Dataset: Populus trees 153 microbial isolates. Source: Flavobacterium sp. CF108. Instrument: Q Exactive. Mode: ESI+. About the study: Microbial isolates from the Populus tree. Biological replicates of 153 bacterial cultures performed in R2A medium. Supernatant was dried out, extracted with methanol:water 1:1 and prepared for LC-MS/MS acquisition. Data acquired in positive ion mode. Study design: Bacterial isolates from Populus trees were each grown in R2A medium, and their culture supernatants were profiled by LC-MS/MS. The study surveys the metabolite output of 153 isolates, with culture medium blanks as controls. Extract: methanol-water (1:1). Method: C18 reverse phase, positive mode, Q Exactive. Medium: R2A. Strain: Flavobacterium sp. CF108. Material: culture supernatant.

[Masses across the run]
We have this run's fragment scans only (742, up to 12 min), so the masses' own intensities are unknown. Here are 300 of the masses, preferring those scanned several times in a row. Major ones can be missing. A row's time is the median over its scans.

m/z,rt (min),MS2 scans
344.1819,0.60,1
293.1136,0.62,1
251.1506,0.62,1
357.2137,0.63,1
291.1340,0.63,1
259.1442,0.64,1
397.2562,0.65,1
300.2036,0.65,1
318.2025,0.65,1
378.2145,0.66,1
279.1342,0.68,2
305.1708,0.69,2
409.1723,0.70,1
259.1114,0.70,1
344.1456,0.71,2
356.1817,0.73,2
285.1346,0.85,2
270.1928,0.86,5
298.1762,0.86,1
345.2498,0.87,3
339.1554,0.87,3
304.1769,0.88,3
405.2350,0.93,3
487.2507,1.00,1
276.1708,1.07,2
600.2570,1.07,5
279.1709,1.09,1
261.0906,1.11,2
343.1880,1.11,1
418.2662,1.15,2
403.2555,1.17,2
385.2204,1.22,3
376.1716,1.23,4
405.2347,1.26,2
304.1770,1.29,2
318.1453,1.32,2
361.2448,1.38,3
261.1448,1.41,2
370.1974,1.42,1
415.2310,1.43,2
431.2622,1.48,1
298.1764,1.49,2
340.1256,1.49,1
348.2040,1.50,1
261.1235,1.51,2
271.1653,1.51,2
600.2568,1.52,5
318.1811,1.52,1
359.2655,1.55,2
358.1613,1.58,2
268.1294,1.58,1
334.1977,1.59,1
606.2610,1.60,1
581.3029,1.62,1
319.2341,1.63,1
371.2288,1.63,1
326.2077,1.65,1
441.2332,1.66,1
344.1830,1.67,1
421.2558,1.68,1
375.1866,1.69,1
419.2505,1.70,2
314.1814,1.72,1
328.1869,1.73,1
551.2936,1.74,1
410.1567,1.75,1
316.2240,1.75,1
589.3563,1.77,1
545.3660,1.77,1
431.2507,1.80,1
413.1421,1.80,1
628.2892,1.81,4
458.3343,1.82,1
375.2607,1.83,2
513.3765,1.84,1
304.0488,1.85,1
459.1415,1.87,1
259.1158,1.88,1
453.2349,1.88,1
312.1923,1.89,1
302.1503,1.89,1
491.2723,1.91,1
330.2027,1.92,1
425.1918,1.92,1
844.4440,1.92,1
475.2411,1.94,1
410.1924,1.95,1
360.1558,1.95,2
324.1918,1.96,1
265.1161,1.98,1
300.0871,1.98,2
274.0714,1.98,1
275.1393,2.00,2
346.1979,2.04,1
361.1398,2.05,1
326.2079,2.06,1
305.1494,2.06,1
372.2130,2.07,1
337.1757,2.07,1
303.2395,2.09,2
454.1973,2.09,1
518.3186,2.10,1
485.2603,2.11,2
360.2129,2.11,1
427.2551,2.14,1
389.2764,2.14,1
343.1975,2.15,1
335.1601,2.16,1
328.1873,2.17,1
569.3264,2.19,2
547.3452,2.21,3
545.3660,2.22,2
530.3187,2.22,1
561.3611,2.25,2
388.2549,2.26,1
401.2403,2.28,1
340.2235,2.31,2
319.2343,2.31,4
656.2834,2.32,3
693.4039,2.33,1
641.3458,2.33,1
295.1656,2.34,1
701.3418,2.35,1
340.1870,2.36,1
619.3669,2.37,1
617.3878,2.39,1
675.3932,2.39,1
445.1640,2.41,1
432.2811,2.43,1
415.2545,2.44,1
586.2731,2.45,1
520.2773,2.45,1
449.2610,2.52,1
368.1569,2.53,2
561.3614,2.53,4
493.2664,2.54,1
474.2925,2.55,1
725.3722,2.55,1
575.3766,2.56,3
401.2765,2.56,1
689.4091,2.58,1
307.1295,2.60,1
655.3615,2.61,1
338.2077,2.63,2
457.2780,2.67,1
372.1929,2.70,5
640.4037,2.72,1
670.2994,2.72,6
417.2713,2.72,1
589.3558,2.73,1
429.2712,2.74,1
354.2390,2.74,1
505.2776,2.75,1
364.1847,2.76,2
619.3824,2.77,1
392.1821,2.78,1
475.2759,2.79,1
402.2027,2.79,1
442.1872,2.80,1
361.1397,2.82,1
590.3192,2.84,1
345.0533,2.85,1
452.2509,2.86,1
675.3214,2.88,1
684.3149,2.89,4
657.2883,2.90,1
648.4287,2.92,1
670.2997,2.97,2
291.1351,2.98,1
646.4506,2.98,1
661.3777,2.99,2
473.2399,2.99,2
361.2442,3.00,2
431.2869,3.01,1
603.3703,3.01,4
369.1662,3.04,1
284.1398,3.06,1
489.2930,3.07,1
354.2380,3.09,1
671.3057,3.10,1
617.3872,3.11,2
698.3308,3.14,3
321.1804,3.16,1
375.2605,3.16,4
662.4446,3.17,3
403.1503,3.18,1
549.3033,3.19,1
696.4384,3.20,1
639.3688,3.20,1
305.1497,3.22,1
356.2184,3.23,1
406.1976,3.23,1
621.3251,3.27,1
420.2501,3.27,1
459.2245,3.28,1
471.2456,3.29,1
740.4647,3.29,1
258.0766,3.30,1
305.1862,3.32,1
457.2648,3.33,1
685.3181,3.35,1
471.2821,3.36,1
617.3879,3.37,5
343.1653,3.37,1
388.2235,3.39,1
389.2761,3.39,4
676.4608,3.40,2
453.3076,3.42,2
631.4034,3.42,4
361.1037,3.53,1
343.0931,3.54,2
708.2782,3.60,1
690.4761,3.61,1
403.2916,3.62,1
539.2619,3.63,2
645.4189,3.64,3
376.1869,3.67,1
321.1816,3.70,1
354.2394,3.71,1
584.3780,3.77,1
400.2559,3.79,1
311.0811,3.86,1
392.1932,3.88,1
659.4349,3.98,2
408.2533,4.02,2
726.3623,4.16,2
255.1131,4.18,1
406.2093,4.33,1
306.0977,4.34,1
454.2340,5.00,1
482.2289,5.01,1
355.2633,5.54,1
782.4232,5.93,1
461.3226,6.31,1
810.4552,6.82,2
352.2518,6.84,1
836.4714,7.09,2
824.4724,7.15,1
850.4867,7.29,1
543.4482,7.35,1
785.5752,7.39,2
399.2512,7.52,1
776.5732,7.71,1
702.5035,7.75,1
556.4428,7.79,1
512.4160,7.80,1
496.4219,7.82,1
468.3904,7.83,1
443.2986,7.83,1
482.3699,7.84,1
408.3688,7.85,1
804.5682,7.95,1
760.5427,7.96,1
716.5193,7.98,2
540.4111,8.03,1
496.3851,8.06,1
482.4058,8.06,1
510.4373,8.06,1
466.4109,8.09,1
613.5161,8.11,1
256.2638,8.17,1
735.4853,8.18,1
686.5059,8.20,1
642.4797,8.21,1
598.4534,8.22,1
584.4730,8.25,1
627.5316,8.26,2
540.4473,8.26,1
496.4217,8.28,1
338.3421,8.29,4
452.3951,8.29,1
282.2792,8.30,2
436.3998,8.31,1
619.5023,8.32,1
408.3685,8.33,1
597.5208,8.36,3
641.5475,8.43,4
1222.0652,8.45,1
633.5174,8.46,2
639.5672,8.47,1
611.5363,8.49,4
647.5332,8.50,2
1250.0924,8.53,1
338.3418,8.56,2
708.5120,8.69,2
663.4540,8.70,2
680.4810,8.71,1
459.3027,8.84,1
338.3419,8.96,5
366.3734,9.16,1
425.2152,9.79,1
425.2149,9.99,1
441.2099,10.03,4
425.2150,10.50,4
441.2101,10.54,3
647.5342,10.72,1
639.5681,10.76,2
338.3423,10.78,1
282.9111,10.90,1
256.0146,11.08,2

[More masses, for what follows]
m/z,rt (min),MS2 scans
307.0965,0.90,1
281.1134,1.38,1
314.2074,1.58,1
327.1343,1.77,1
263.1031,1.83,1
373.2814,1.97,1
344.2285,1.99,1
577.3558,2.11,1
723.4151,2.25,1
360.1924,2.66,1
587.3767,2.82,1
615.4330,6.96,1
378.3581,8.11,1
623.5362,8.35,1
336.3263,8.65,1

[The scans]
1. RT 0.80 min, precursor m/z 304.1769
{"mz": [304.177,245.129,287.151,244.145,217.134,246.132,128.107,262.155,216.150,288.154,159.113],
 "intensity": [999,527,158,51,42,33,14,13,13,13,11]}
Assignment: [M+H]+ of C15H21N5O2; probably N=C(N)NCCCC1NC(=O)C(Cc2ccccc2)NC1=O or a near isomer. Confidence 0.74. Likely class: Carboxylic acids and derivatives.
Annotated peaks:
- 304.177 precursor
- 287.151 C15H19N4O2+ (NH3 lost)
- 245.129 C14H17N2O2+ (CH5N3 lost)
- 244.145 C14H18N3O+ (CH4N2O lost)
- 217.134 C13H17N2O+ (C2H5N3O lost)

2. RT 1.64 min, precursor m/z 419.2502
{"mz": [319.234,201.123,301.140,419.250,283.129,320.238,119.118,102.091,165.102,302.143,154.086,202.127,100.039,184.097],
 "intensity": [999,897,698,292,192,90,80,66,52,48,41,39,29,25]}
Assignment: [M+H]+ of C18H34N4O7; best candidate, uncertain: bisucaberin B, NCCCCCN(O)C(=O)CCC(=O)NCCCCCN(O)C(=O)CCC(=O)O. Confidence 0.60. Likely class: Fatty Acyls.
Chance of each structure for C18H34N4O7 [M+H]+:
- bisucaberin B, NCCCCCN(O)C(=O)CCC(=O)NCCCCCN(O)C(=O)CCC(=O)O 0.60
- none of these 0.40
Annotated peaks:
- 419.250 precursor
- 319.234 C14H31N4O4+
- 301.140 C13H21N2O6+
- 201.123 C9H17N2O3+
- 165.102 C9H13N2O+
- 154.086 C8H12NO2+
- 119.118 C5H15N2O+
- 102.091 C5H12NO+

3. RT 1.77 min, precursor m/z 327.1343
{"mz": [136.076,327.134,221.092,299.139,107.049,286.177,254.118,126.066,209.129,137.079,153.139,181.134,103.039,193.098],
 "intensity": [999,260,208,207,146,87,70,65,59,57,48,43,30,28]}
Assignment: [M+H]+ of C18H18N2O4; a weak lead is O=C1NC(Cc2ccc(O)cc2)C(=O)NC1Cc1ccc(O)cc1 or something close to it. Confidence 0.67.
Annotated peaks:
- 327.134 precursor
- 299.139 C17H19N2O3+ (CO lost)
- 254.118 C16H16NO2+ (C2H3NO2 lost)
- 221.092 C11H13N2O3+
- 136.076 C8H10NO+
- 107.049 C7H7O+

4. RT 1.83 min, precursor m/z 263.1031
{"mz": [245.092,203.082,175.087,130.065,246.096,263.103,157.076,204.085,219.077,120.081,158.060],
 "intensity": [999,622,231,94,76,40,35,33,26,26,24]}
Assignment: [M+H]+ of C13H14N2O4; a weak lead is O=C(O)CC1NC(=O)C(Cc2ccccc2)NC1=O or something close to it. Confidence 0.65. Likely class: Carboxylic acids and derivatives.
Annotated peaks:
- 263.103 precursor
- 245.092 C13H13N2O3+ (H2O lost)
- 203.082 C11H11N2O2+ (C2H4O2 lost)
- 175.087 C10H11N2O+ (C3H4O3 lost)
- 130.065 C9H8N+

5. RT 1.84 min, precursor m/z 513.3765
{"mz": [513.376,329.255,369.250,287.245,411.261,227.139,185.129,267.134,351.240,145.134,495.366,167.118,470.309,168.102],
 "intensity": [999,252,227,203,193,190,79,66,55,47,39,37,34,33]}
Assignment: [M+H]+ of C25H48N6O5; best candidate, uncertain: CC(=O)NCCCCCNC(=O)CCC(=O)NCCCCCNC(=O)CCC(=O)NCCCCCN. Confidence 0.57. Likely class: Carboxylic acids and derivatives.
Chance of each structure for C25H48N6O5 [M+H]+:
- CC(=O)NCCCCCNC(=O)CCC(=O)NCCCCCNC(=O)CCC(=O)NCCCCCN 0.57
- none of these 0.43
Annotated peaks:
- 513.376 precursor
- 495.366 C25H47N6O4+ (H2O lost)
- 411.261 C20H35N4O5+
- 369.250 C18H33N4O4+
- 351.240 C18H31N4O3+
- 329.255 C16H33N4O3+
- 287.245 C14H31N4O2+
- 267.134 C13H19N2O4+
- 227.139 C11H19N2O3+
- 185.129 C9H17N2O2+
- 168.102 C9H14NO2+
- 167.118 C9H15N2O+
- 145.134 C7H17N2O+

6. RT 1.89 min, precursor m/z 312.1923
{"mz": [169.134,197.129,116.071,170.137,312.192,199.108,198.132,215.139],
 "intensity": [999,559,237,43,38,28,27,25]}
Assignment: [M+H]+ of C15H25N3O4; a weak lead is Pro-Val-Pro, CC(C)C(NC(=O)C1CCCN1)C(=O)N1CCCC1C(=O)O or something close to it. Confidence 0.52. Likely class: Carboxylic acids and derivatives.
Chance of each structure for C15H25N3O4 [M+H]+:
- Pro-Val-Pro, CC(C)C(NC(=O)C1CCCN1)C(=O)N1CCCC1C(=O)O 0.30
- Val-pro-pro, CC(C)C(N)C(=O)N1CCCC1C(=O)N1CCCC1C(=O)O 0.11
- none of these 0.59
Annotated peaks:
- 312.192 precursor
- 197.129 C10H17N2O2+
- 169.134 C9H17N2O+
- 116.071 C5H10NO2+

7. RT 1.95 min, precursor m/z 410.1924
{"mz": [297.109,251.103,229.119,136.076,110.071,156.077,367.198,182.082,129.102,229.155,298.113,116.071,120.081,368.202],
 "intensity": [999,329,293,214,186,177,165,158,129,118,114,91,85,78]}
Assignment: [M+H]+ of C19H27N3O7; a weak lead is Ile-Asp-Tyr, CCC(C)C(N)C(=O)NC(CC(=O)O)C(=O)NC(Cc1ccc(O)cc1)C(=O)O or something close to it. Confidence 0.51.
Annotated peaks:
- 297.109 C13H17N2O6+
- 251.103 C12H15N2O4+
- 229.155 C11H21N2O3+
- 229.119 C10H17N2O4+
- 182.082 C9H12NO3+
- 156.077 C6H10N3O2+
- 136.076 C8H10NO+
- 129.102 C6H13N2O+
- 120.081 C8H10N+
- 116.071 C5H10NO2+
- 110.071 C5H8N3+

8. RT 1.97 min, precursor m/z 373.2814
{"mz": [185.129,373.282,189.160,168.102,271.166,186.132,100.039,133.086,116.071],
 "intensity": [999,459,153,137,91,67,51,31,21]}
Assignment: [M+H]+ of C18H36N4O4; a weak lead is Lys-Ile-Leu, CCC(C)C(NC(=O)C(N)CCCCN)C(=O)NC(CC(C)C)C(=O)O or something close to it. Confidence 0.51. Likely class: Polypeptides. This scan alone may not settle the call.
Annotated peaks:
- 373.282 precursor
- 271.166 C13H23N2O4+
- 189.160 C9H21N2O2+
- 185.129 C9H17N2O2+
- 168.102 C9H14NO2+
- 100.039 C4H6NO2+

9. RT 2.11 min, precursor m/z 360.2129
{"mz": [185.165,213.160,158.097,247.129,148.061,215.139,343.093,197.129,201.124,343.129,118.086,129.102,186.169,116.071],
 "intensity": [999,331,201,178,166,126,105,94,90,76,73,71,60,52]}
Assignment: [M+H]+ of C16H29N3O6; a weak lead is Ile-Val-Glu, CCC(C)C(N)C(=O)NC(C(=O)NC(CCC(=O)O)C(=O)O)C(C)C or something close to it. Confidence 0.50.
Annotated peaks:
- 247.129 C10H19N2O5+
- 215.139 C10H19N2O3+
- 213.160 C11H21N2O2+
- 201.124 C9H17N2O3+
- 197.129 C10H17N2O2+
- 185.165 C10H21N2O+
- 158.097 C11H12N+
- 148.061 C5H10NO4+
- 129.102 C6H13N2O+
- 118.086 C5H12NO2+
- 116.071 C5H10NO2+

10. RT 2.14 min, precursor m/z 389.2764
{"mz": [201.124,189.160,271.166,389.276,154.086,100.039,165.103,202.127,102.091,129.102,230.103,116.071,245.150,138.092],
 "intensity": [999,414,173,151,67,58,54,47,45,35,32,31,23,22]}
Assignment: [M+H]+ of C18H36N4O5; a weak lead is CCCC(=O)N(O)CCCCCNC(=O)CCC(=O)N(O)CCCCCN or something close to it. Confidence 0.52. Likely class: Fatty Acyls.
Chance of each structure for C18H36N4O5 [M+H]+:
- CCCC(=O)N(O)CCCCCNC(=O)CCC(=O)N(O)CCCCCN 0.32
- none of these 0.68
Annotated peaks:
- 389.276 precursor
- 271.166 C13H23N2O4+
- 201.124 C9H17N2O3+
- 189.160 C9H21N2O2+
- 165.103 C9H13N2O+
- 154.086 C8H12NO2+
- 102.091 C5H12NO+
- 100.039 C4H6NO2+

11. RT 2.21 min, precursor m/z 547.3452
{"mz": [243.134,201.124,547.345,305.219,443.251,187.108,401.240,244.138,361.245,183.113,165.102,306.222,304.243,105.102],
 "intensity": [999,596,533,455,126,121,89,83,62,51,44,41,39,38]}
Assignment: [M+H]+ of C24H46N6O8; best candidate, uncertain: CC(=O)N(O)CCCCCNC(=O)CCC(=O)N(O)CCCCCNC(=O)CCC(=O)N(O)CCCCN. Confidence 0.52. Likely class: Fatty Acyls.
Chance of each structure for C24H46N6O8 [M+H]+:
- CC(=O)N(O)CCCCCNC(=O)CCC(=O)N(O)CCCCCNC(=O)CCC(=O)N(O)CCCCN 0.52
- none of these 0.48
Annotated peaks:
- 547.345 precursor
- 443.251 C20H35N4O7+
- 401.240 C18H33N4O6+
- 361.245 C16H33N4O5+
- 305.219 C13H29N4O4+
- 243.134 C11H19N2O4+
- 201.124 C9H17N2O3+
- 187.108 C8H15N2O3+
- 183.113 C9H15N2O2+
- 165.102 C9H13N2O+

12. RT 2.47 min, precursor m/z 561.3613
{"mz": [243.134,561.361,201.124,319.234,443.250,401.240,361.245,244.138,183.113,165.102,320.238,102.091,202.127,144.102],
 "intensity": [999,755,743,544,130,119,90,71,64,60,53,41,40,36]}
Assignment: Level 2: deferoxamine | C25H48N6O8 | [M+H]+ | CC(=O)N(O)CCCCCNC(=O)CCC(=O)N(O)CCCCCNC(=O)CCC(=O)N(O)CCCCCN. Class: Organic acids and derivatives > Carboxylic acids and derivatives.
Annotated peaks:
- 561.361 precursor
- 443.250 C20H35N4O7+
- 401.240 C18H33N4O6+
- 361.245 C16H33N4O5+
- 319.234 C14H31N4O4+ from *N(O)CCCCCNC(=O)CCC(=O)N(O)CCCCCN
- 243.134 C11H19N2O4+ from *C(=O)CCC(=O)NCCCCCN(O)C(C)=O
- 201.124 C9H17N2O3+
- 183.113 C9H15N2O2+
- 165.102 C9H13N2O+
- 144.102 C7H14NO2+ from *CCCCCN(O)C(C)=O
- 102.091 C5H12NO+

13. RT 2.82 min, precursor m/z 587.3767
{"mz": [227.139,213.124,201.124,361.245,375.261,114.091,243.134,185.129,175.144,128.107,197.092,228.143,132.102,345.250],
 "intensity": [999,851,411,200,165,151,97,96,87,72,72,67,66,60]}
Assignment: [M+H]+ of C27H50N6O8; best candidate, uncertain: CC(=O)NCCCCCNC(=O)CCC(=O)N(O)CCCCCNC(=O)CCC(=O)N(O)CCCCCNC(C)=O. Confidence 0.54. Likely class: Fatty Acyls.
Chance of each structure for C27H50N6O8 [M+H]+:
- CC(=O)NCCCCCNC(=O)CCC(=O)N(O)CCCCCNC(=O)CCC(=O)N(O)CCCCCNC(C)=O 0.54
- CC(=O)NCCCCCNC(=O)CCC(=O)NCCCCCN(O)C(=O)CCC(=O)NCCCCCN(O)C(C)=O 0.12
- none of these 0.34
Annotated peaks:
- 375.261 C17H35N4O5+
- 361.245 C16H33N4O5+
- 345.250 C16H33N4O4+
- 243.134 C11H19N2O4+
- 227.139 C11H19N2O3+
- 213.124 C10H17N2O3+
- 201.124 C9H17N2O3+
- 197.092 C9H13N2O3+
- 185.129 C9H17N2O2+
- 175.144 C8H19N2O2+
- 132.102 C6H14NO2+
- 128.107 C7H14NO+
- 114.091 C6H12NO+

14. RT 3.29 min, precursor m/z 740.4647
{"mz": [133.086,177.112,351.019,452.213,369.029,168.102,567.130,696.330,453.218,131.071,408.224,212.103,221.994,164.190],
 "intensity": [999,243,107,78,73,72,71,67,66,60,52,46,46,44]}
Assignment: [M+NH4]+ of C32H66O17; probably HO-PEG16-OH, OCCOCCOCCOCCOCCOCCOCCOCCOCCOCCOCCOCCOCCOCCOCCOCCO or a near isomer. Confidence 0.70.
Chance of each structure for C32H66O17 [M+NH4]+:
- HO-PEG16-OH, OCCOCCOCCOCCOCCOCCOCCOCCOCCOCCOCCOCCOCCOCCOCCOCCO 0.45
- CCOC(O)COCCOCCOCCOCCOCCOCCOCCOCCOCCOCCOCCOCCOCCOCCO 0.03
- none of these 0.52
Annotated peaks:
- 177.112 C8H17O4+
- 168.102 C9H14NO2+
- 133.086 C6H13O3+
- 131.071 C6H11O3+

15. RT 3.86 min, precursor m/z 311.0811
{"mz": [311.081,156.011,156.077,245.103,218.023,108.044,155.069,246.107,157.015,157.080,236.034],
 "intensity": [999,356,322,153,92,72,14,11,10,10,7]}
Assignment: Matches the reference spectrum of Sulfadimethoxine. Formula C12H14N4O4S, ion [M+H]+, structure COc1cc(NS(=O)(=O)c2ccc(N)cc2)nc(OC)n1. Stereochemistry is not determined. Compound class: Benzenoids / Benzene and substituted derivatives.
Annotated peaks:
- 311.081 precursor
- 245.103 C12H13N4O2+ (H2O2S lost)
- 218.023 C6H8N3O4S+ from *S(=O)(=O)Nc1cc(OC)nc(OC)n1
- 156.077 C6H10N3O2+ from *Nc1cc(OC)nc(OC)n1
- 156.011 C6H6NO2S+ from *S(=O)(=O)c1ccc(N)cc1
- 108.044 C6H6NO+

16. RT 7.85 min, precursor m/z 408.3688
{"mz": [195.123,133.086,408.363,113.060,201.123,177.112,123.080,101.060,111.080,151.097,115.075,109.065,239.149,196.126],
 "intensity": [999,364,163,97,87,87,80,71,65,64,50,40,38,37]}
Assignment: [M+NH4]+ of C22H46O5; a weak lead is 2-[2-[2-(2-tetradecoxyethoxy)ethoxy]ethoxy]ethanol, CCCCCCCCCCCCCCOCCOCCOCCOCCO or something close to it. Confidence 0.68.
Annotated peaks:
- 195.123 C8H19O5+
- 151.097 C6H15O4+
- 123.080 C8H11O+
- 115.075 C6H11O2+
- 113.060 C6H9O2+
- 111.080 C7H11O+
- 109.065 C7H9O+
- 101.060 C5H9O2+

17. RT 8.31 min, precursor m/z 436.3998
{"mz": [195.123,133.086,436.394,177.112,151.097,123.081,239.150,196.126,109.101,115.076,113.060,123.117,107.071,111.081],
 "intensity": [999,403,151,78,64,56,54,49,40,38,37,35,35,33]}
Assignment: [M+NH4]+ of C24H50O5; a weak lead is 2-[2-[2-(2-hexadecoxyethoxy)ethoxy]ethoxy]ethanol, CCCCCCCCCCCCCCCCOCCOCCOCCOCCO or something close to it. Confidence 0.68. Likely class: Organooxygen compounds.
Annotated peaks:
- 195.123 C8H19O5+
- 151.097 C6H15O4+
- 123.081 C8H11O+
- 109.101 C8H13+

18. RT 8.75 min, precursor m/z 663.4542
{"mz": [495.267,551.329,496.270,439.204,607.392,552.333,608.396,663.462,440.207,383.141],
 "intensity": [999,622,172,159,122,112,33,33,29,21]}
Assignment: [M+H]+ of C42H63O4P, probably Tris(2,4-di-tert-butylphenyl)phosphate, CC(C)(C)c1ccc(OP(=O)(Oc2ccc(C(C)(C)C)cc2C(C)(C)C)Oc2ccc(C(C)(C)C)cc2C(C)(C)C)c(C(C)(C)C)c1. Confidence 0.84. Likely class: Organic phosphoric acids and derivatives.
Chance of each structure for C42H63O4P [M+H]+:
- Tris(2,4-di-tert-butylphenyl)phosphate, CC(C)(C)c1ccc(OP(=O)(Oc2ccc(C(C)(C)C)cc2C(C)(C)C)Oc2ccc(C(C)(C)C)cc2C(C)(C)C)c(C(C)(C)C)c1 0.84
- none of these 0.16
Annotated peaks:
- 663.462 precursor
- 607.392 C38H56O4P+ (C4H8 lost)
- 551.329 C34H48O4P+
- 495.267 C30H40O4P+
- 439.204 C26H32O4P+

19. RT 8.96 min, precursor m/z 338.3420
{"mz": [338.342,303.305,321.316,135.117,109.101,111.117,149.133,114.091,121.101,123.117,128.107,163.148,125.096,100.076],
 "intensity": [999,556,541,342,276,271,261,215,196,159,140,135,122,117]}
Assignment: [M+H]+ of FA 22:1 amide, C22H43NO; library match, given at the level the spectrum supports. Class: fatty acid amide.
Annotated peaks:
- 338.342 precursor
- 321.316 C22H41O+ (NH3 lost)
- 303.305 C22H39+ (H2O + NH3 lost)
- 163.148 C12H19+
- 149.133 C11H17+
- 135.117 C10H15+
- 128.107 C7H14NO+
- 123.117 C9H15+
- 121.101 C9H13+
- 114.091 C6H12NO+
- 111.117 C8H15+
- 109.101 C8H13+

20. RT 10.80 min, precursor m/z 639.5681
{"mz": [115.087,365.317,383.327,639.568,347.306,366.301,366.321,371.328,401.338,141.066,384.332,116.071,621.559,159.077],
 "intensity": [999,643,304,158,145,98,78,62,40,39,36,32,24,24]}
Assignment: [M+H]+ of C38H74N2O5; a weak lead is CCCCCCCCCCCCCC(=O)OC(CCCCCCCCCC)CCCCCCCC(=O)NC(CCCN)C(=O)O or something close to it. Confidence 0.52. Likely class: Carboxylic acids and derivatives.
Annotated peaks:
- 639.568 precursor
- 401.338 C22H45N2O4+
- 383.327 C22H43N2O3+
- 371.328 C21H43N2O3+
- 366.301 C22H40NO3+
- 365.317 C22H41N2O2+
- 347.306 C22H39N2O+
- 115.087 C5H11N2O+

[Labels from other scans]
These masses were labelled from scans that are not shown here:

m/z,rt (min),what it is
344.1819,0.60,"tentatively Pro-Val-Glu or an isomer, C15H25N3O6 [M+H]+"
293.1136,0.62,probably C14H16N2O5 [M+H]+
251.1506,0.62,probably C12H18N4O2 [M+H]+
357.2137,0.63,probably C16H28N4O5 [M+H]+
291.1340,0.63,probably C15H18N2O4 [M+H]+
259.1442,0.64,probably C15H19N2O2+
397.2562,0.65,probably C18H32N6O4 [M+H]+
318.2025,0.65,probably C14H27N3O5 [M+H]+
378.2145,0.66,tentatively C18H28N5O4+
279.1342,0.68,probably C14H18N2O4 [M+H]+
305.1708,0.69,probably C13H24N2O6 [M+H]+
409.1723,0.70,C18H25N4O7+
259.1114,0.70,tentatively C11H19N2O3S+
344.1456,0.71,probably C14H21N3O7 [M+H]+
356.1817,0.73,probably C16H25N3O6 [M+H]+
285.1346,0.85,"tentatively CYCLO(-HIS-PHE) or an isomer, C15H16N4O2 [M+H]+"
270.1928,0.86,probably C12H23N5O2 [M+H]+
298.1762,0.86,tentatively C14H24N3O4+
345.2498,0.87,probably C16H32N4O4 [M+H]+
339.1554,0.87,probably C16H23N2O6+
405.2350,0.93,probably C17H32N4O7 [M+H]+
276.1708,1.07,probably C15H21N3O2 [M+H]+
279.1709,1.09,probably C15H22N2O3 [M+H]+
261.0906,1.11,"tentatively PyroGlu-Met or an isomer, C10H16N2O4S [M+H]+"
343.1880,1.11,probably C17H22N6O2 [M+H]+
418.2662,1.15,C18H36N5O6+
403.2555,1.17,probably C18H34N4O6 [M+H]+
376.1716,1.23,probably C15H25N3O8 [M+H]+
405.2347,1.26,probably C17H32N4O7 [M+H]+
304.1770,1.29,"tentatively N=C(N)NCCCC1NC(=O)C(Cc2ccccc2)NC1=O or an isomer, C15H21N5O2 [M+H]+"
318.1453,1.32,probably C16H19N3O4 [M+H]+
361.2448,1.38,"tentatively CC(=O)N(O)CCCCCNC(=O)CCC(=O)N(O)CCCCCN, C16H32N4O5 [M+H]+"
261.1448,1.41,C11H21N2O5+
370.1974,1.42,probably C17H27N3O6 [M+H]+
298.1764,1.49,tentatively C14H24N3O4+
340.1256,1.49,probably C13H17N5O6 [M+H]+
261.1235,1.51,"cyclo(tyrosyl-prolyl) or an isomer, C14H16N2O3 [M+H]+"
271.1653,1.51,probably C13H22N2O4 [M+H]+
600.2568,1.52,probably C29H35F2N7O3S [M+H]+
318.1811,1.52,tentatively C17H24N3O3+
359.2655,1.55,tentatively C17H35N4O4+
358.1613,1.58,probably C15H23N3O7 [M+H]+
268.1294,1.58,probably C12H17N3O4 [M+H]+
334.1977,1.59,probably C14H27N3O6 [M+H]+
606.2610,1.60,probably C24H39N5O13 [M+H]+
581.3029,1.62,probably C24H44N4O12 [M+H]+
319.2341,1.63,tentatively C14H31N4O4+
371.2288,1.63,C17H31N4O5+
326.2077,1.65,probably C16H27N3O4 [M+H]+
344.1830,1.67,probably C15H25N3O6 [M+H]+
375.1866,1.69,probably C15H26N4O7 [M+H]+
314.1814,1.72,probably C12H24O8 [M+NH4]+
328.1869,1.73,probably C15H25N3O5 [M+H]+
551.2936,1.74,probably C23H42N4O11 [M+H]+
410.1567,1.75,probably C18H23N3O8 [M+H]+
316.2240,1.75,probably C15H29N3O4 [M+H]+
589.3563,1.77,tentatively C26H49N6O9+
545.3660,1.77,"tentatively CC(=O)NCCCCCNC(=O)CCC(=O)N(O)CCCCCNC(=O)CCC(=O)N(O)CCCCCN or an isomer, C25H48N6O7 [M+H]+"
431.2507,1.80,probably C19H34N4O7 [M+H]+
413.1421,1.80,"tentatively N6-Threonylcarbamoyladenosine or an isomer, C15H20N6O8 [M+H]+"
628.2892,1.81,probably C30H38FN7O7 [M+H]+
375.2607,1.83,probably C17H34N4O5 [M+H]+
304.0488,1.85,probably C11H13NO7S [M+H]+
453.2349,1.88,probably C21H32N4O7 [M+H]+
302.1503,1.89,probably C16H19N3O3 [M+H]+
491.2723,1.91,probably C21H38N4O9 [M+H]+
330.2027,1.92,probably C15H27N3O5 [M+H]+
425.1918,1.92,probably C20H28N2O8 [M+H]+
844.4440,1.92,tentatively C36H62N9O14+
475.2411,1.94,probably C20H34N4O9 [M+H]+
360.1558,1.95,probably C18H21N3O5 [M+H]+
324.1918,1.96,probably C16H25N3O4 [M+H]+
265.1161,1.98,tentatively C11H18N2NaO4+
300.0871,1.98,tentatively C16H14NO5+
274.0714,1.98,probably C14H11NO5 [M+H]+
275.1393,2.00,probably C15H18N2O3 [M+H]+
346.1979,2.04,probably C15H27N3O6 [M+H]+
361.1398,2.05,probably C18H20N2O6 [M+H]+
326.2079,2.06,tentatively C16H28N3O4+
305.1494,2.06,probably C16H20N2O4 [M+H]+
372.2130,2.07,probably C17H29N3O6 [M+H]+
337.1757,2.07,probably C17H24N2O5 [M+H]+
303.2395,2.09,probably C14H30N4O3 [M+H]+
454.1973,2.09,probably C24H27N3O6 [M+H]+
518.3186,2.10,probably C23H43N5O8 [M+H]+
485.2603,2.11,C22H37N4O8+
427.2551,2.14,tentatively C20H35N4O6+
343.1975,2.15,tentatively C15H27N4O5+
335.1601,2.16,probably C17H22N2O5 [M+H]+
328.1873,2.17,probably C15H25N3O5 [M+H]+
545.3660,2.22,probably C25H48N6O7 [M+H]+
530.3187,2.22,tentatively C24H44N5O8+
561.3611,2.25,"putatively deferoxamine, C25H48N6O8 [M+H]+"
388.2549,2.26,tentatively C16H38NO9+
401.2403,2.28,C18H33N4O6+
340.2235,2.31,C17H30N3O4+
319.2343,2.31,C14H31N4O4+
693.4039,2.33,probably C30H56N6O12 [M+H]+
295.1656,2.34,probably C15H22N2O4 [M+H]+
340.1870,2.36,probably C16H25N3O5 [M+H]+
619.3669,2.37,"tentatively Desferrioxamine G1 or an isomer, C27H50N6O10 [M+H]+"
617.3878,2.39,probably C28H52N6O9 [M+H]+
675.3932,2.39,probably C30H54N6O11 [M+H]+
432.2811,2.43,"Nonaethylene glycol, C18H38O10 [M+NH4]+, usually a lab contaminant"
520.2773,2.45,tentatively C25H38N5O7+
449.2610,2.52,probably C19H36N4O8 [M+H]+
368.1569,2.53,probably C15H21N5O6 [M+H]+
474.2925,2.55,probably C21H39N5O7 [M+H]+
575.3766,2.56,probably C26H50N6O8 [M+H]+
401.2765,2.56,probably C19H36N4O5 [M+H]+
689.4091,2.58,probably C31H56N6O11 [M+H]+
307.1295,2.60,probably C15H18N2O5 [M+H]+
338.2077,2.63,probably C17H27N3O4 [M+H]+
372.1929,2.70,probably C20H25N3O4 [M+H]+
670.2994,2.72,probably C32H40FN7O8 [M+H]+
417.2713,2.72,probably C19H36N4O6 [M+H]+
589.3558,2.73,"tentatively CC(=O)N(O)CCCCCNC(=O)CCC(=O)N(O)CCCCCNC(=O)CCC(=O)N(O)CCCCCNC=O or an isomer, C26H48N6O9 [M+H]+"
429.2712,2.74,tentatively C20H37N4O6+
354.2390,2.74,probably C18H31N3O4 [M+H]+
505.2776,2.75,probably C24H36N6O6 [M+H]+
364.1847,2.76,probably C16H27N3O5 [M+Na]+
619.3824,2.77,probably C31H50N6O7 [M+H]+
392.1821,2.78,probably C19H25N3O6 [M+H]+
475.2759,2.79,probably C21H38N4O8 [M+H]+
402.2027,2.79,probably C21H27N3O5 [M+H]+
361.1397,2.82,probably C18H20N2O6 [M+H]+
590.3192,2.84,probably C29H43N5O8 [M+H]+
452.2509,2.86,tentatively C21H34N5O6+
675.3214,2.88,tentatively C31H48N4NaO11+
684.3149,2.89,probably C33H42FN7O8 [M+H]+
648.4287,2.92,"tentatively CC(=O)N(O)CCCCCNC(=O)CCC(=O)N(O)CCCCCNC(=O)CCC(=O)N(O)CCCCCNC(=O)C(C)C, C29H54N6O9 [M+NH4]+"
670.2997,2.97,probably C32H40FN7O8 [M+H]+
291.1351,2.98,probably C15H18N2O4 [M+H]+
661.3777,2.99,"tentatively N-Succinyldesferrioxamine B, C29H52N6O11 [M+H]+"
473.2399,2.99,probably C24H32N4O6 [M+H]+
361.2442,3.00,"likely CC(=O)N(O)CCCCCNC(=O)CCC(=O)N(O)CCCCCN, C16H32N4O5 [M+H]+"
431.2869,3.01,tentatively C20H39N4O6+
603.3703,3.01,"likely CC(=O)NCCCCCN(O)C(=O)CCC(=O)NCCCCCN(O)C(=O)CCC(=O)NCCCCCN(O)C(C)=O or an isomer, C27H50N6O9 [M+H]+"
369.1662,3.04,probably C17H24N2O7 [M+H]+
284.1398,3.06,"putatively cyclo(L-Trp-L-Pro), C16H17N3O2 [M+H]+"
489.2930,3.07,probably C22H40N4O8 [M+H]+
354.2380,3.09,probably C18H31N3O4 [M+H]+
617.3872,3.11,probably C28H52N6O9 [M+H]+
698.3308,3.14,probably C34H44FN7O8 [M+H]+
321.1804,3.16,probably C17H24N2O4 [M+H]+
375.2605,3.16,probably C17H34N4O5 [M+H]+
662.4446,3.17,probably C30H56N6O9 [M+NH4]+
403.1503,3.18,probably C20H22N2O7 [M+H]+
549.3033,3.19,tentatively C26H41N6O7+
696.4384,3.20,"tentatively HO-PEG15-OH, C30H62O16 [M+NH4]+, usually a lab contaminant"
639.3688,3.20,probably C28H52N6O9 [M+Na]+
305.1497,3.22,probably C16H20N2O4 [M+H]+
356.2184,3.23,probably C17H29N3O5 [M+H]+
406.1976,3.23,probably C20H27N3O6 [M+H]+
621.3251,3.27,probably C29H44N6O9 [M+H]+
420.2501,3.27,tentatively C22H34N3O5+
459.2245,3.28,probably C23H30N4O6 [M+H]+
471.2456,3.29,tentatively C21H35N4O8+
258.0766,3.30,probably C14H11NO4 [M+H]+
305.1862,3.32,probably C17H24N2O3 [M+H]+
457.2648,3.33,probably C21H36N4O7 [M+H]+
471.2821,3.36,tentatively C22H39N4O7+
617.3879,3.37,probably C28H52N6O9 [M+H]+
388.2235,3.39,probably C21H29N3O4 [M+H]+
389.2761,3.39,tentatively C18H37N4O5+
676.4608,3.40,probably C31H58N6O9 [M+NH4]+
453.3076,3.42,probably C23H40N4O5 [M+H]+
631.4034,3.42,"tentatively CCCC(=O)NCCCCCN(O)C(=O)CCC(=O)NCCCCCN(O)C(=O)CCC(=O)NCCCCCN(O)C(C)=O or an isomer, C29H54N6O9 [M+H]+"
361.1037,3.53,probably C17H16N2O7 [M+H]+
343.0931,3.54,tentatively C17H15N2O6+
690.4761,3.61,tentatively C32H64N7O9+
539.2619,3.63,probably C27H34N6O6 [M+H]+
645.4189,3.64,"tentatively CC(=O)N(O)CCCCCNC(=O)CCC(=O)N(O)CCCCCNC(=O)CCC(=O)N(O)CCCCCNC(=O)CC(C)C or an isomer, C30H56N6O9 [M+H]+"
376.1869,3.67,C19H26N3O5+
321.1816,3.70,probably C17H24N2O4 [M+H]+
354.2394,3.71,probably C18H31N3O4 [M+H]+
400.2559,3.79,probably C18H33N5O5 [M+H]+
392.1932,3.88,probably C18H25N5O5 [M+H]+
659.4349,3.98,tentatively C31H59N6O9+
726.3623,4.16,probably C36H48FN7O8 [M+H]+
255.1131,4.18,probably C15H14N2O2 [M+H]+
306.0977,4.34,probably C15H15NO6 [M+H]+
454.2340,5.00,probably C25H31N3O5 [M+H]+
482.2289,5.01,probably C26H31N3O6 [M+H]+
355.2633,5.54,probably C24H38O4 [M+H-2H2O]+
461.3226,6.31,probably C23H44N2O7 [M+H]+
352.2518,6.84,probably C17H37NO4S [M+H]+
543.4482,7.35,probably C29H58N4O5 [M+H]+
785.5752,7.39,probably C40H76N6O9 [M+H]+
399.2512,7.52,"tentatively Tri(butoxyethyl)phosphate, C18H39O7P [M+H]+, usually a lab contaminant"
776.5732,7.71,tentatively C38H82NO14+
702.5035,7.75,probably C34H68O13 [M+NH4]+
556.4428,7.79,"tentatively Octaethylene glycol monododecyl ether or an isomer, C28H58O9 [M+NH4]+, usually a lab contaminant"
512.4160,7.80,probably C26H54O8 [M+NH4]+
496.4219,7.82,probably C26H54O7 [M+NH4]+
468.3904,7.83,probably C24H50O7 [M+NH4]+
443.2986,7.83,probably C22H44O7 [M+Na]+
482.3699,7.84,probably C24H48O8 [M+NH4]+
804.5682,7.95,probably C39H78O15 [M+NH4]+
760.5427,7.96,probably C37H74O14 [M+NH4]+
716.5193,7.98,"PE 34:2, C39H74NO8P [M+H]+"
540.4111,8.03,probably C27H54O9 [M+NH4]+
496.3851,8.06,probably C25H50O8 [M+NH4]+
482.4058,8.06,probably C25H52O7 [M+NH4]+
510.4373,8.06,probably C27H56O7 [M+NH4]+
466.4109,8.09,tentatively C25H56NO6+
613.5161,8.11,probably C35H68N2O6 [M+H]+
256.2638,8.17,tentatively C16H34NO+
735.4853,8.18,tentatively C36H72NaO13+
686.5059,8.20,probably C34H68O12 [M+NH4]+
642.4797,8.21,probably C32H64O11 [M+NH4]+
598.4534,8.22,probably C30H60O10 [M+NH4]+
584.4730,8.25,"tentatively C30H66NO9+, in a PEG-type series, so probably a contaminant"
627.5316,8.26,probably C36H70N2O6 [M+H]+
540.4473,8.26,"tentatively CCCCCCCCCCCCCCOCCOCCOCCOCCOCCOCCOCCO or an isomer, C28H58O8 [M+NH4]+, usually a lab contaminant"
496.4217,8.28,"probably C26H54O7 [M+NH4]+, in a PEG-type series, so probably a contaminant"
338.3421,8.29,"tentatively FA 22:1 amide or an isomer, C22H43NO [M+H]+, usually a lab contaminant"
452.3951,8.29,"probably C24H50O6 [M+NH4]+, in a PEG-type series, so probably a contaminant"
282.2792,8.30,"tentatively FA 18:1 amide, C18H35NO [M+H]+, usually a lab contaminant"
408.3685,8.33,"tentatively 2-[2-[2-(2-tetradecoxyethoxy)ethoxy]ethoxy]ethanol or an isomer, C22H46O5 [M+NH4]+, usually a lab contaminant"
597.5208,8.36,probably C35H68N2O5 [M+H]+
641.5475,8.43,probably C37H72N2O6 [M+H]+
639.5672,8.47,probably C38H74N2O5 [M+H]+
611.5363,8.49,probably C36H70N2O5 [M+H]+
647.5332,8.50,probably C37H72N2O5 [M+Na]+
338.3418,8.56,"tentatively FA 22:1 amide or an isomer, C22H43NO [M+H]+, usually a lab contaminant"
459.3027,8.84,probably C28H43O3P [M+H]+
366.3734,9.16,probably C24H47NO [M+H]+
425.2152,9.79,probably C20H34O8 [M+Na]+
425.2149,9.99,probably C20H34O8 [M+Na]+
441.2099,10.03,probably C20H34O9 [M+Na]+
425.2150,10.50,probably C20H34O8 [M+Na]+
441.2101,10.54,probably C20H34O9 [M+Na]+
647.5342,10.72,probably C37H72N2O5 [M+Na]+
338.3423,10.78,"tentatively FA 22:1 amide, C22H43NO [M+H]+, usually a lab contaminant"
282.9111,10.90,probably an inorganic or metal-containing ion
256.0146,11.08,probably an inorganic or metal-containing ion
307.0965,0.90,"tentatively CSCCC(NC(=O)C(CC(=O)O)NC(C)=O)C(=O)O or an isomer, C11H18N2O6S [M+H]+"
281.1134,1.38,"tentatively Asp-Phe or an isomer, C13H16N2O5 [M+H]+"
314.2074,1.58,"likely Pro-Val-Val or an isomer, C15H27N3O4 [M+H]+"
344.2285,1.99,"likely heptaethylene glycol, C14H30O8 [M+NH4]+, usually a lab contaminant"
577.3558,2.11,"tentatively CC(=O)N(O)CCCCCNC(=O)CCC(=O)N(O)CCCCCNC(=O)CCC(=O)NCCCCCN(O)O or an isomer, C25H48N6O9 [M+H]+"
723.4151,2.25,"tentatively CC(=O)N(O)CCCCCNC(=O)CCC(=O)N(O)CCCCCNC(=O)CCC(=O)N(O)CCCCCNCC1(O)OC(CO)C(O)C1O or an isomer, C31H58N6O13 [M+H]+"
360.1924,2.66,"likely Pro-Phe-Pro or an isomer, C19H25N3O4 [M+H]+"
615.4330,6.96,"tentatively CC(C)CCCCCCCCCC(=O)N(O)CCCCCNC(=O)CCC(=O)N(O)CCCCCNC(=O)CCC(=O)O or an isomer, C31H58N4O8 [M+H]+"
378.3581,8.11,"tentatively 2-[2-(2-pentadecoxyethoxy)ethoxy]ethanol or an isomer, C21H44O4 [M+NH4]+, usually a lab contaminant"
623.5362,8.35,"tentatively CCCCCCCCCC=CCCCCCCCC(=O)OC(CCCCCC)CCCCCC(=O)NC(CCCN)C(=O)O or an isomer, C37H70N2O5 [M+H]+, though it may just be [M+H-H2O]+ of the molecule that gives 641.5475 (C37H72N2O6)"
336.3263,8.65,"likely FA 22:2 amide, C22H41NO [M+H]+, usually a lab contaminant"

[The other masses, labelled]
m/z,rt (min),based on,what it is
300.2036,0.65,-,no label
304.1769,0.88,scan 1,"likely N=C(N)NCCCC1NC(=O)C(Cc2ccccc2)NC1=O or an isomer, C15H21N5O2 [M+H]+"
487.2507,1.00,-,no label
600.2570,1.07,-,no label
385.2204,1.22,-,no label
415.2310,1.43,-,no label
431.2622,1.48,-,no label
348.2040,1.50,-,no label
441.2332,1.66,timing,probably [M+Na]+ of the molecule that gives 419.2505 (tentatively bisucaberin B)
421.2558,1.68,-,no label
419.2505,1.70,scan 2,"tentatively bisucaberin B, C18H34N4O7 [M+H]+"
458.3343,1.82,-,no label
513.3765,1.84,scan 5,"tentatively CC(=O)NCCCCCNC(=O)CCC(=O)NCCCCCNC(=O)CCC(=O)NCCCCCN, C25H48N6O5 [M+H]+, usually a lab contaminant"
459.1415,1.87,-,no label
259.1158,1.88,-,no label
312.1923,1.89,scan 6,"tentatively Pro-Val-Pro or an isomer, C15H25N3O4 [M+H]+"
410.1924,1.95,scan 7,"tentatively Ile-Asp-Tyr or an isomer, C19H27N3O7 [M+H]+"
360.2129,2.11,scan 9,"tentatively Ile-Val-Glu or an isomer, C16H29N3O6 [M+H]+"
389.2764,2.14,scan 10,"tentatively CCCC(=O)N(O)CCCCCNC(=O)CCC(=O)N(O)CCCCCN or an isomer, C18H36N4O5 [M+H]+"
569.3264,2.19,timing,probably [M+Na]+ of the molecule that gives 547.3452 (C24H46N6O8)
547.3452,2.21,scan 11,"tentatively CC(=O)N(O)CCCCCNC(=O)CCC(=O)N(O)CCCCCNC(=O)CCC(=O)N(O)CCCCN, C24H46N6O8 [M+H]+"
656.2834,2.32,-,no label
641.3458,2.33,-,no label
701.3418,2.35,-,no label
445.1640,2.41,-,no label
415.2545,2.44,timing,"probably [M+H]+ of the molecule that gives 432.2811 (Nonaethylene glycol), usually a lab contaminant"
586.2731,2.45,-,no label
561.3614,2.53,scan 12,"putatively deferoxamine, C25H48N6O8 [M+H]+"
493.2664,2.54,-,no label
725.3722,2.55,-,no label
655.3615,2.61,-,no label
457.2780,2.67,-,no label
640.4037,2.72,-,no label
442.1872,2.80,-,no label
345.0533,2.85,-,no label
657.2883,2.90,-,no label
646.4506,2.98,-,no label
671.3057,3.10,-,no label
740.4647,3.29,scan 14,"likely HO-PEG16-OH or an isomer, C32H66O17 [M+NH4]+, usually a lab contaminant"
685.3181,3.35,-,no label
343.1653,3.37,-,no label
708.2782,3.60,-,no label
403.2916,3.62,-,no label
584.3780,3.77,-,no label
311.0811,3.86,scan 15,"putatively Sulfadimethoxine, C12H14N4O4S [M+H]+, often an added standard"
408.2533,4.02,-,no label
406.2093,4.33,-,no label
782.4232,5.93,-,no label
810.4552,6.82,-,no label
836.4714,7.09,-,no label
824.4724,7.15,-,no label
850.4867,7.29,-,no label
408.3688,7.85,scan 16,"tentatively 2-[2-[2-(2-tetradecoxyethoxy)ethoxy]ethoxy]ethanol or an isomer, C22H46O5 [M+NH4]+, usually a lab contaminant"
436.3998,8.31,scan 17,"tentatively 2-[2-[2-(2-hexadecoxyethoxy)ethoxy]ethoxy]ethanol or an isomer, C24H50O5 [M+NH4]+, usually a lab contaminant"
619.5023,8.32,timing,probably [M+Na]+ of the molecule that gives 597.5208 (C35H68N2O5)
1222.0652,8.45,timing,probably [2M+H]+ of the molecule that gives 611.5363 (C36H70N2O5)
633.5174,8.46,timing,probably [M+Na]+ of the molecule that gives 611.5363 (C36H70N2O5)
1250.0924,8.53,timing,probably [2M+H]+ of the molecule that gives 647.5332 (C37H72N2O5)
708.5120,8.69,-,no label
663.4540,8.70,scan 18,"likely Tris(2,4-di-tert-butylphenyl)phosphate, C42H63O4P [M+H]+, usually a lab contaminant"
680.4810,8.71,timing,"probably [M+NH4]+ of the molecule that gives 663.4540 (likely Tris(2,4-di-tert-butylphenyl)phosphate), usually a lab contaminant"
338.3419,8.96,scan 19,"putatively FA 22:1 amide, C22H43NO [M+H]+, usually a lab contaminant"
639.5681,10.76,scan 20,"tentatively CCCCCCCCCCCCCC(=O)OC(CCCCCCCCCC)CCCCCCCC(=O)NC(CCCN)C(=O)O or an isomer, C38H74N2O5 [M+H]+"
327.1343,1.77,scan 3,"tentatively O=C1NC(Cc2ccc(O)cc2)C(=O)NC1Cc1ccc(O)cc1 or an isomer, C18H18N2O4 [M+H]+"
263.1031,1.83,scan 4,"tentatively O=C(O)CC1NC(=O)C(Cc2ccccc2)NC1=O or an isomer, C13H14N2O4 [M+H]+"
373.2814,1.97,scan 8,"tentatively Lys-Ile-Leu or an isomer, C18H36N4O4 [M+H]+"
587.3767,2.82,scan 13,"tentatively CC(=O)NCCCCCNC(=O)CCC(=O)N(O)CCCCCNC(=O)CCC(=O)N(O)CCCCCNC(C)=O, C27H50N6O8 [M+H]+"

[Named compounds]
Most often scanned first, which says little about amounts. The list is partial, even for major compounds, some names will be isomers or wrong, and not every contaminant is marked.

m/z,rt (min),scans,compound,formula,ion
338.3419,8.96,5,"putatively FA 22:1 amide, usually a lab contaminant",C22H43NO,[M+H]+
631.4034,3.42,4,tentatively CCCC(=O)NCCCCCN(O)C(=O)CCC(=O)NCCCCCN(O)C(=O)CCC(=O)NCCCCCN(O)C(C)=O or an isomer,C29H54N6O9,[M+H]+
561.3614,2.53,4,putatively deferoxamine,C25H48N6O8,[M+H]+
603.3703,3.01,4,likely CC(=O)NCCCCCN(O)C(=O)CCC(=O)NCCCCCN(O)C(=O)CCC(=O)NCCCCCN(O)C(C)=O or an isomer,C27H50N6O9,[M+H]+
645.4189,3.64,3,tentatively CC(=O)N(O)CCCCCNC(=O)CCC(=O)N(O)CCCCCNC(=O)CCC(=O)N(O)CCCCCNC(=O)CC(C)C or an isomer,C30H56N6O9,[M+H]+
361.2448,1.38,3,tentatively CC(=O)N(O)CCCCCNC(=O)CCC(=O)N(O)CCCCCN,C16H32N4O5,[M+H]+
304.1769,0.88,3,likely N=C(N)NCCCC1NC(=O)C(Cc2ccccc2)NC1=O or an isomer,C15H21N5O2,[M+H]+
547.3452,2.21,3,tentatively CC(=O)N(O)CCCCCNC(=O)CCC(=O)N(O)CCCCCNC(=O)CCC(=O)N(O)CCCCN,C24H46N6O8,[M+H]+
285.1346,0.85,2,tentatively CYCLO(-HIS-PHE) or an isomer,C15H16N4O2,[M+H]+
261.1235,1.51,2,cyclo(tyrosyl-prolyl) or an isomer,C14H16N2O3,[M+H]+
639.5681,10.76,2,tentatively CCCCCCCCCCCCCC(=O)OC(CCCCCCCCCC)CCCCCCCC(=O)NC(CCCN)C(=O)O or an isomer,C38H74N2O5,[M+H]+
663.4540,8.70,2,"likely Tris(2,4-di-tert-butylphenyl)phosphate, usually a lab contaminant",C42H63O4P,[M+H]+
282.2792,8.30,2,"tentatively FA 18:1 amide, usually a lab contaminant",C18H35NO,[M+H]+
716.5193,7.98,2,PE 34:2,C39H74NO8P,[M+H]+
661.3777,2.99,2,tentatively N-Succinyldesferrioxamine B,C29H52N6O11,[M+H]+
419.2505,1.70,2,tentatively bisucaberin B,C18H34N4O7,[M+H]+
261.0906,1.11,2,tentatively PyroGlu-Met or an isomer,C10H16N2O4S,[M+H]+
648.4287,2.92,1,tentatively CC(=O)N(O)CCCCCNC(=O)CCC(=O)N(O)CCCCCNC(=O)CCC(=O)N(O)CCCCCNC(=O)C(C)C,C29H54N6O9,[M+NH4]+
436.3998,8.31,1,"tentatively 2-[2-[2-(2-hexadecoxyethoxy)ethoxy]ethoxy]ethanol or an isomer, usually a lab contaminant",C24H50O5,[M+NH4]+
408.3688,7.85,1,"tentatively 2-[2-[2-(2-tetradecoxyethoxy)ethoxy]ethoxy]ethanol or an isomer, usually a lab contaminant",C22H46O5,[M+NH4]+
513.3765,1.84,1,"tentatively CC(=O)NCCCCCNC(=O)CCC(=O)NCCCCCNC(=O)CCC(=O)NCCCCCN, usually a lab contaminant",C25H48N6O5,[M+H]+
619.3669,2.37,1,tentatively Desferrioxamine G1 or an isomer,C27H50N6O10,[M+H]+
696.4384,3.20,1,"tentatively HO-PEG15-OH, usually a lab contaminant",C30H62O16,[M+NH4]+
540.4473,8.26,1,"tentatively CCCCCCCCCCCCCCOCCOCCOCCOCCOCCOCCOCCO or an isomer, usually a lab contaminant",C28H58O8,[M+NH4]+
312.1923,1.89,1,tentatively Pro-Val-Pro or an isomer,C15H25N3O4,[M+H]+
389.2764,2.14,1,tentatively CCCC(=O)N(O)CCCCCNC(=O)CCC(=O)N(O)CCCCCN or an isomer,C18H36N4O5,[M+H]+
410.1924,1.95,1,tentatively Ile-Asp-Tyr or an isomer,C19H27N3O7,[M+H]+
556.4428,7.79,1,"tentatively Octaethylene glycol monododecyl ether or an isomer, usually a lab contaminant",C28H58O9,[M+NH4]+
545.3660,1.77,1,tentatively CC(=O)NCCCCCNC(=O)CCC(=O)N(O)CCCCCNC(=O)CCC(=O)N(O)CCCCCN or an isomer,C25H48N6O7,[M+H]+
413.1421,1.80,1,tentatively N6-Threonylcarbamoyladenosine or an isomer,C15H20N6O8,[M+H]+
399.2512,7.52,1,"tentatively Tri(butoxyethyl)phosphate, usually a lab contaminant",C18H39O7P,[M+H]+
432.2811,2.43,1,"Nonaethylene glycol, usually a lab contaminant",C18H38O10,[M+NH4]+
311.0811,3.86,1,"putatively Sulfadimethoxine, often an added standard",C12H14N4O4S,[M+H]+
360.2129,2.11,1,tentatively Ile-Val-Glu or an isomer,C16H29N3O6,[M+H]+
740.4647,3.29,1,"likely HO-PEG16-OH or an isomer, usually a lab contaminant",C32H66O17,[M+NH4]+
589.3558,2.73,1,tentatively CC(=O)N(O)CCCCCNC(=O)CCC(=O)N(O)CCCCCNC(=O)CCC(=O)N(O)CCCCCNC=O or an isomer,C26H48N6O9,[M+H]+
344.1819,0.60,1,tentatively Pro-Val-Glu or an isomer,C15H25N3O6,[M+H]+
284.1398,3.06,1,putatively cyclo(L-Trp-L-Pro),C16H17N3O2,[M+H]+
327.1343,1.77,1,tentatively O=C1NC(Cc2ccc(O)cc2)C(=O)NC1Cc1ccc(O)cc1 or an isomer,C18H18N2O4,[M+H]+
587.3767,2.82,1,tentatively CC(=O)NCCCCCNC(=O)CCC(=O)N(O)CCCCCNC(=O)CCC(=O)N(O)CCCCCNC(C)=O,C27H50N6O8,[M+H]+
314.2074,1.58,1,likely Pro-Val-Val or an isomer,C15H27N3O4,[M+H]+
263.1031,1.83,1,tentatively O=C(O)CC1NC(=O)C(Cc2ccccc2)NC1=O or an isomer,C13H14N2O4,[M+H]+
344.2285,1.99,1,"likely heptaethylene glycol, usually a lab contaminant",C14H30O8,[M+NH4]+
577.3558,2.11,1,tentatively CC(=O)N(O)CCCCCNC(=O)CCC(=O)N(O)CCCCCNC(=O)CCC(=O)NCCCCCN(O)O or an isomer,C25H48N6O9,[M+H]+
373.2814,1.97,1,tentatively Lys-Ile-Leu or an isomer,C18H36N4O4,[M+H]+
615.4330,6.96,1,tentatively CC(C)CCCCCCCCCC(=O)N(O)CCCCCNC(=O)CCC(=O)N(O)CCCCCNC(=O)CCC(=O)O or an isomer,C31H58N4O8,[M+H]+
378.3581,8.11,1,"tentatively 2-[2-(2-pentadecoxyethoxy)ethoxy]ethanol or an isomer, usually a lab contaminant",C21H44O4,[M+NH4]+
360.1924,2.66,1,likely Pro-Phe-Pro or an isomer,C19H25N3O4,[M+H]+
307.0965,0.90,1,tentatively CSCCC(NC(=O)C(CC(=O)O)NC(C)=O)C(=O)O or an isomer,C11H18N2O6S,[M+H]+
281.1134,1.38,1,tentatively Asp-Phe or an isomer,C13H16N2O5,[M+H]+
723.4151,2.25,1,tentatively CC(=O)N(O)CCCCCNC(=O)CCC(=O)N(O)CCCCCNC(=O)CCC(=O)N(O)CCCCCNCC1(O)OC(CO)C(O)C1O or an isomer,C31H58N6O13,[M+H]+
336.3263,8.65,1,"likely FA 22:2 amide, usually a lab contaminant",C22H41NO,[M+H]+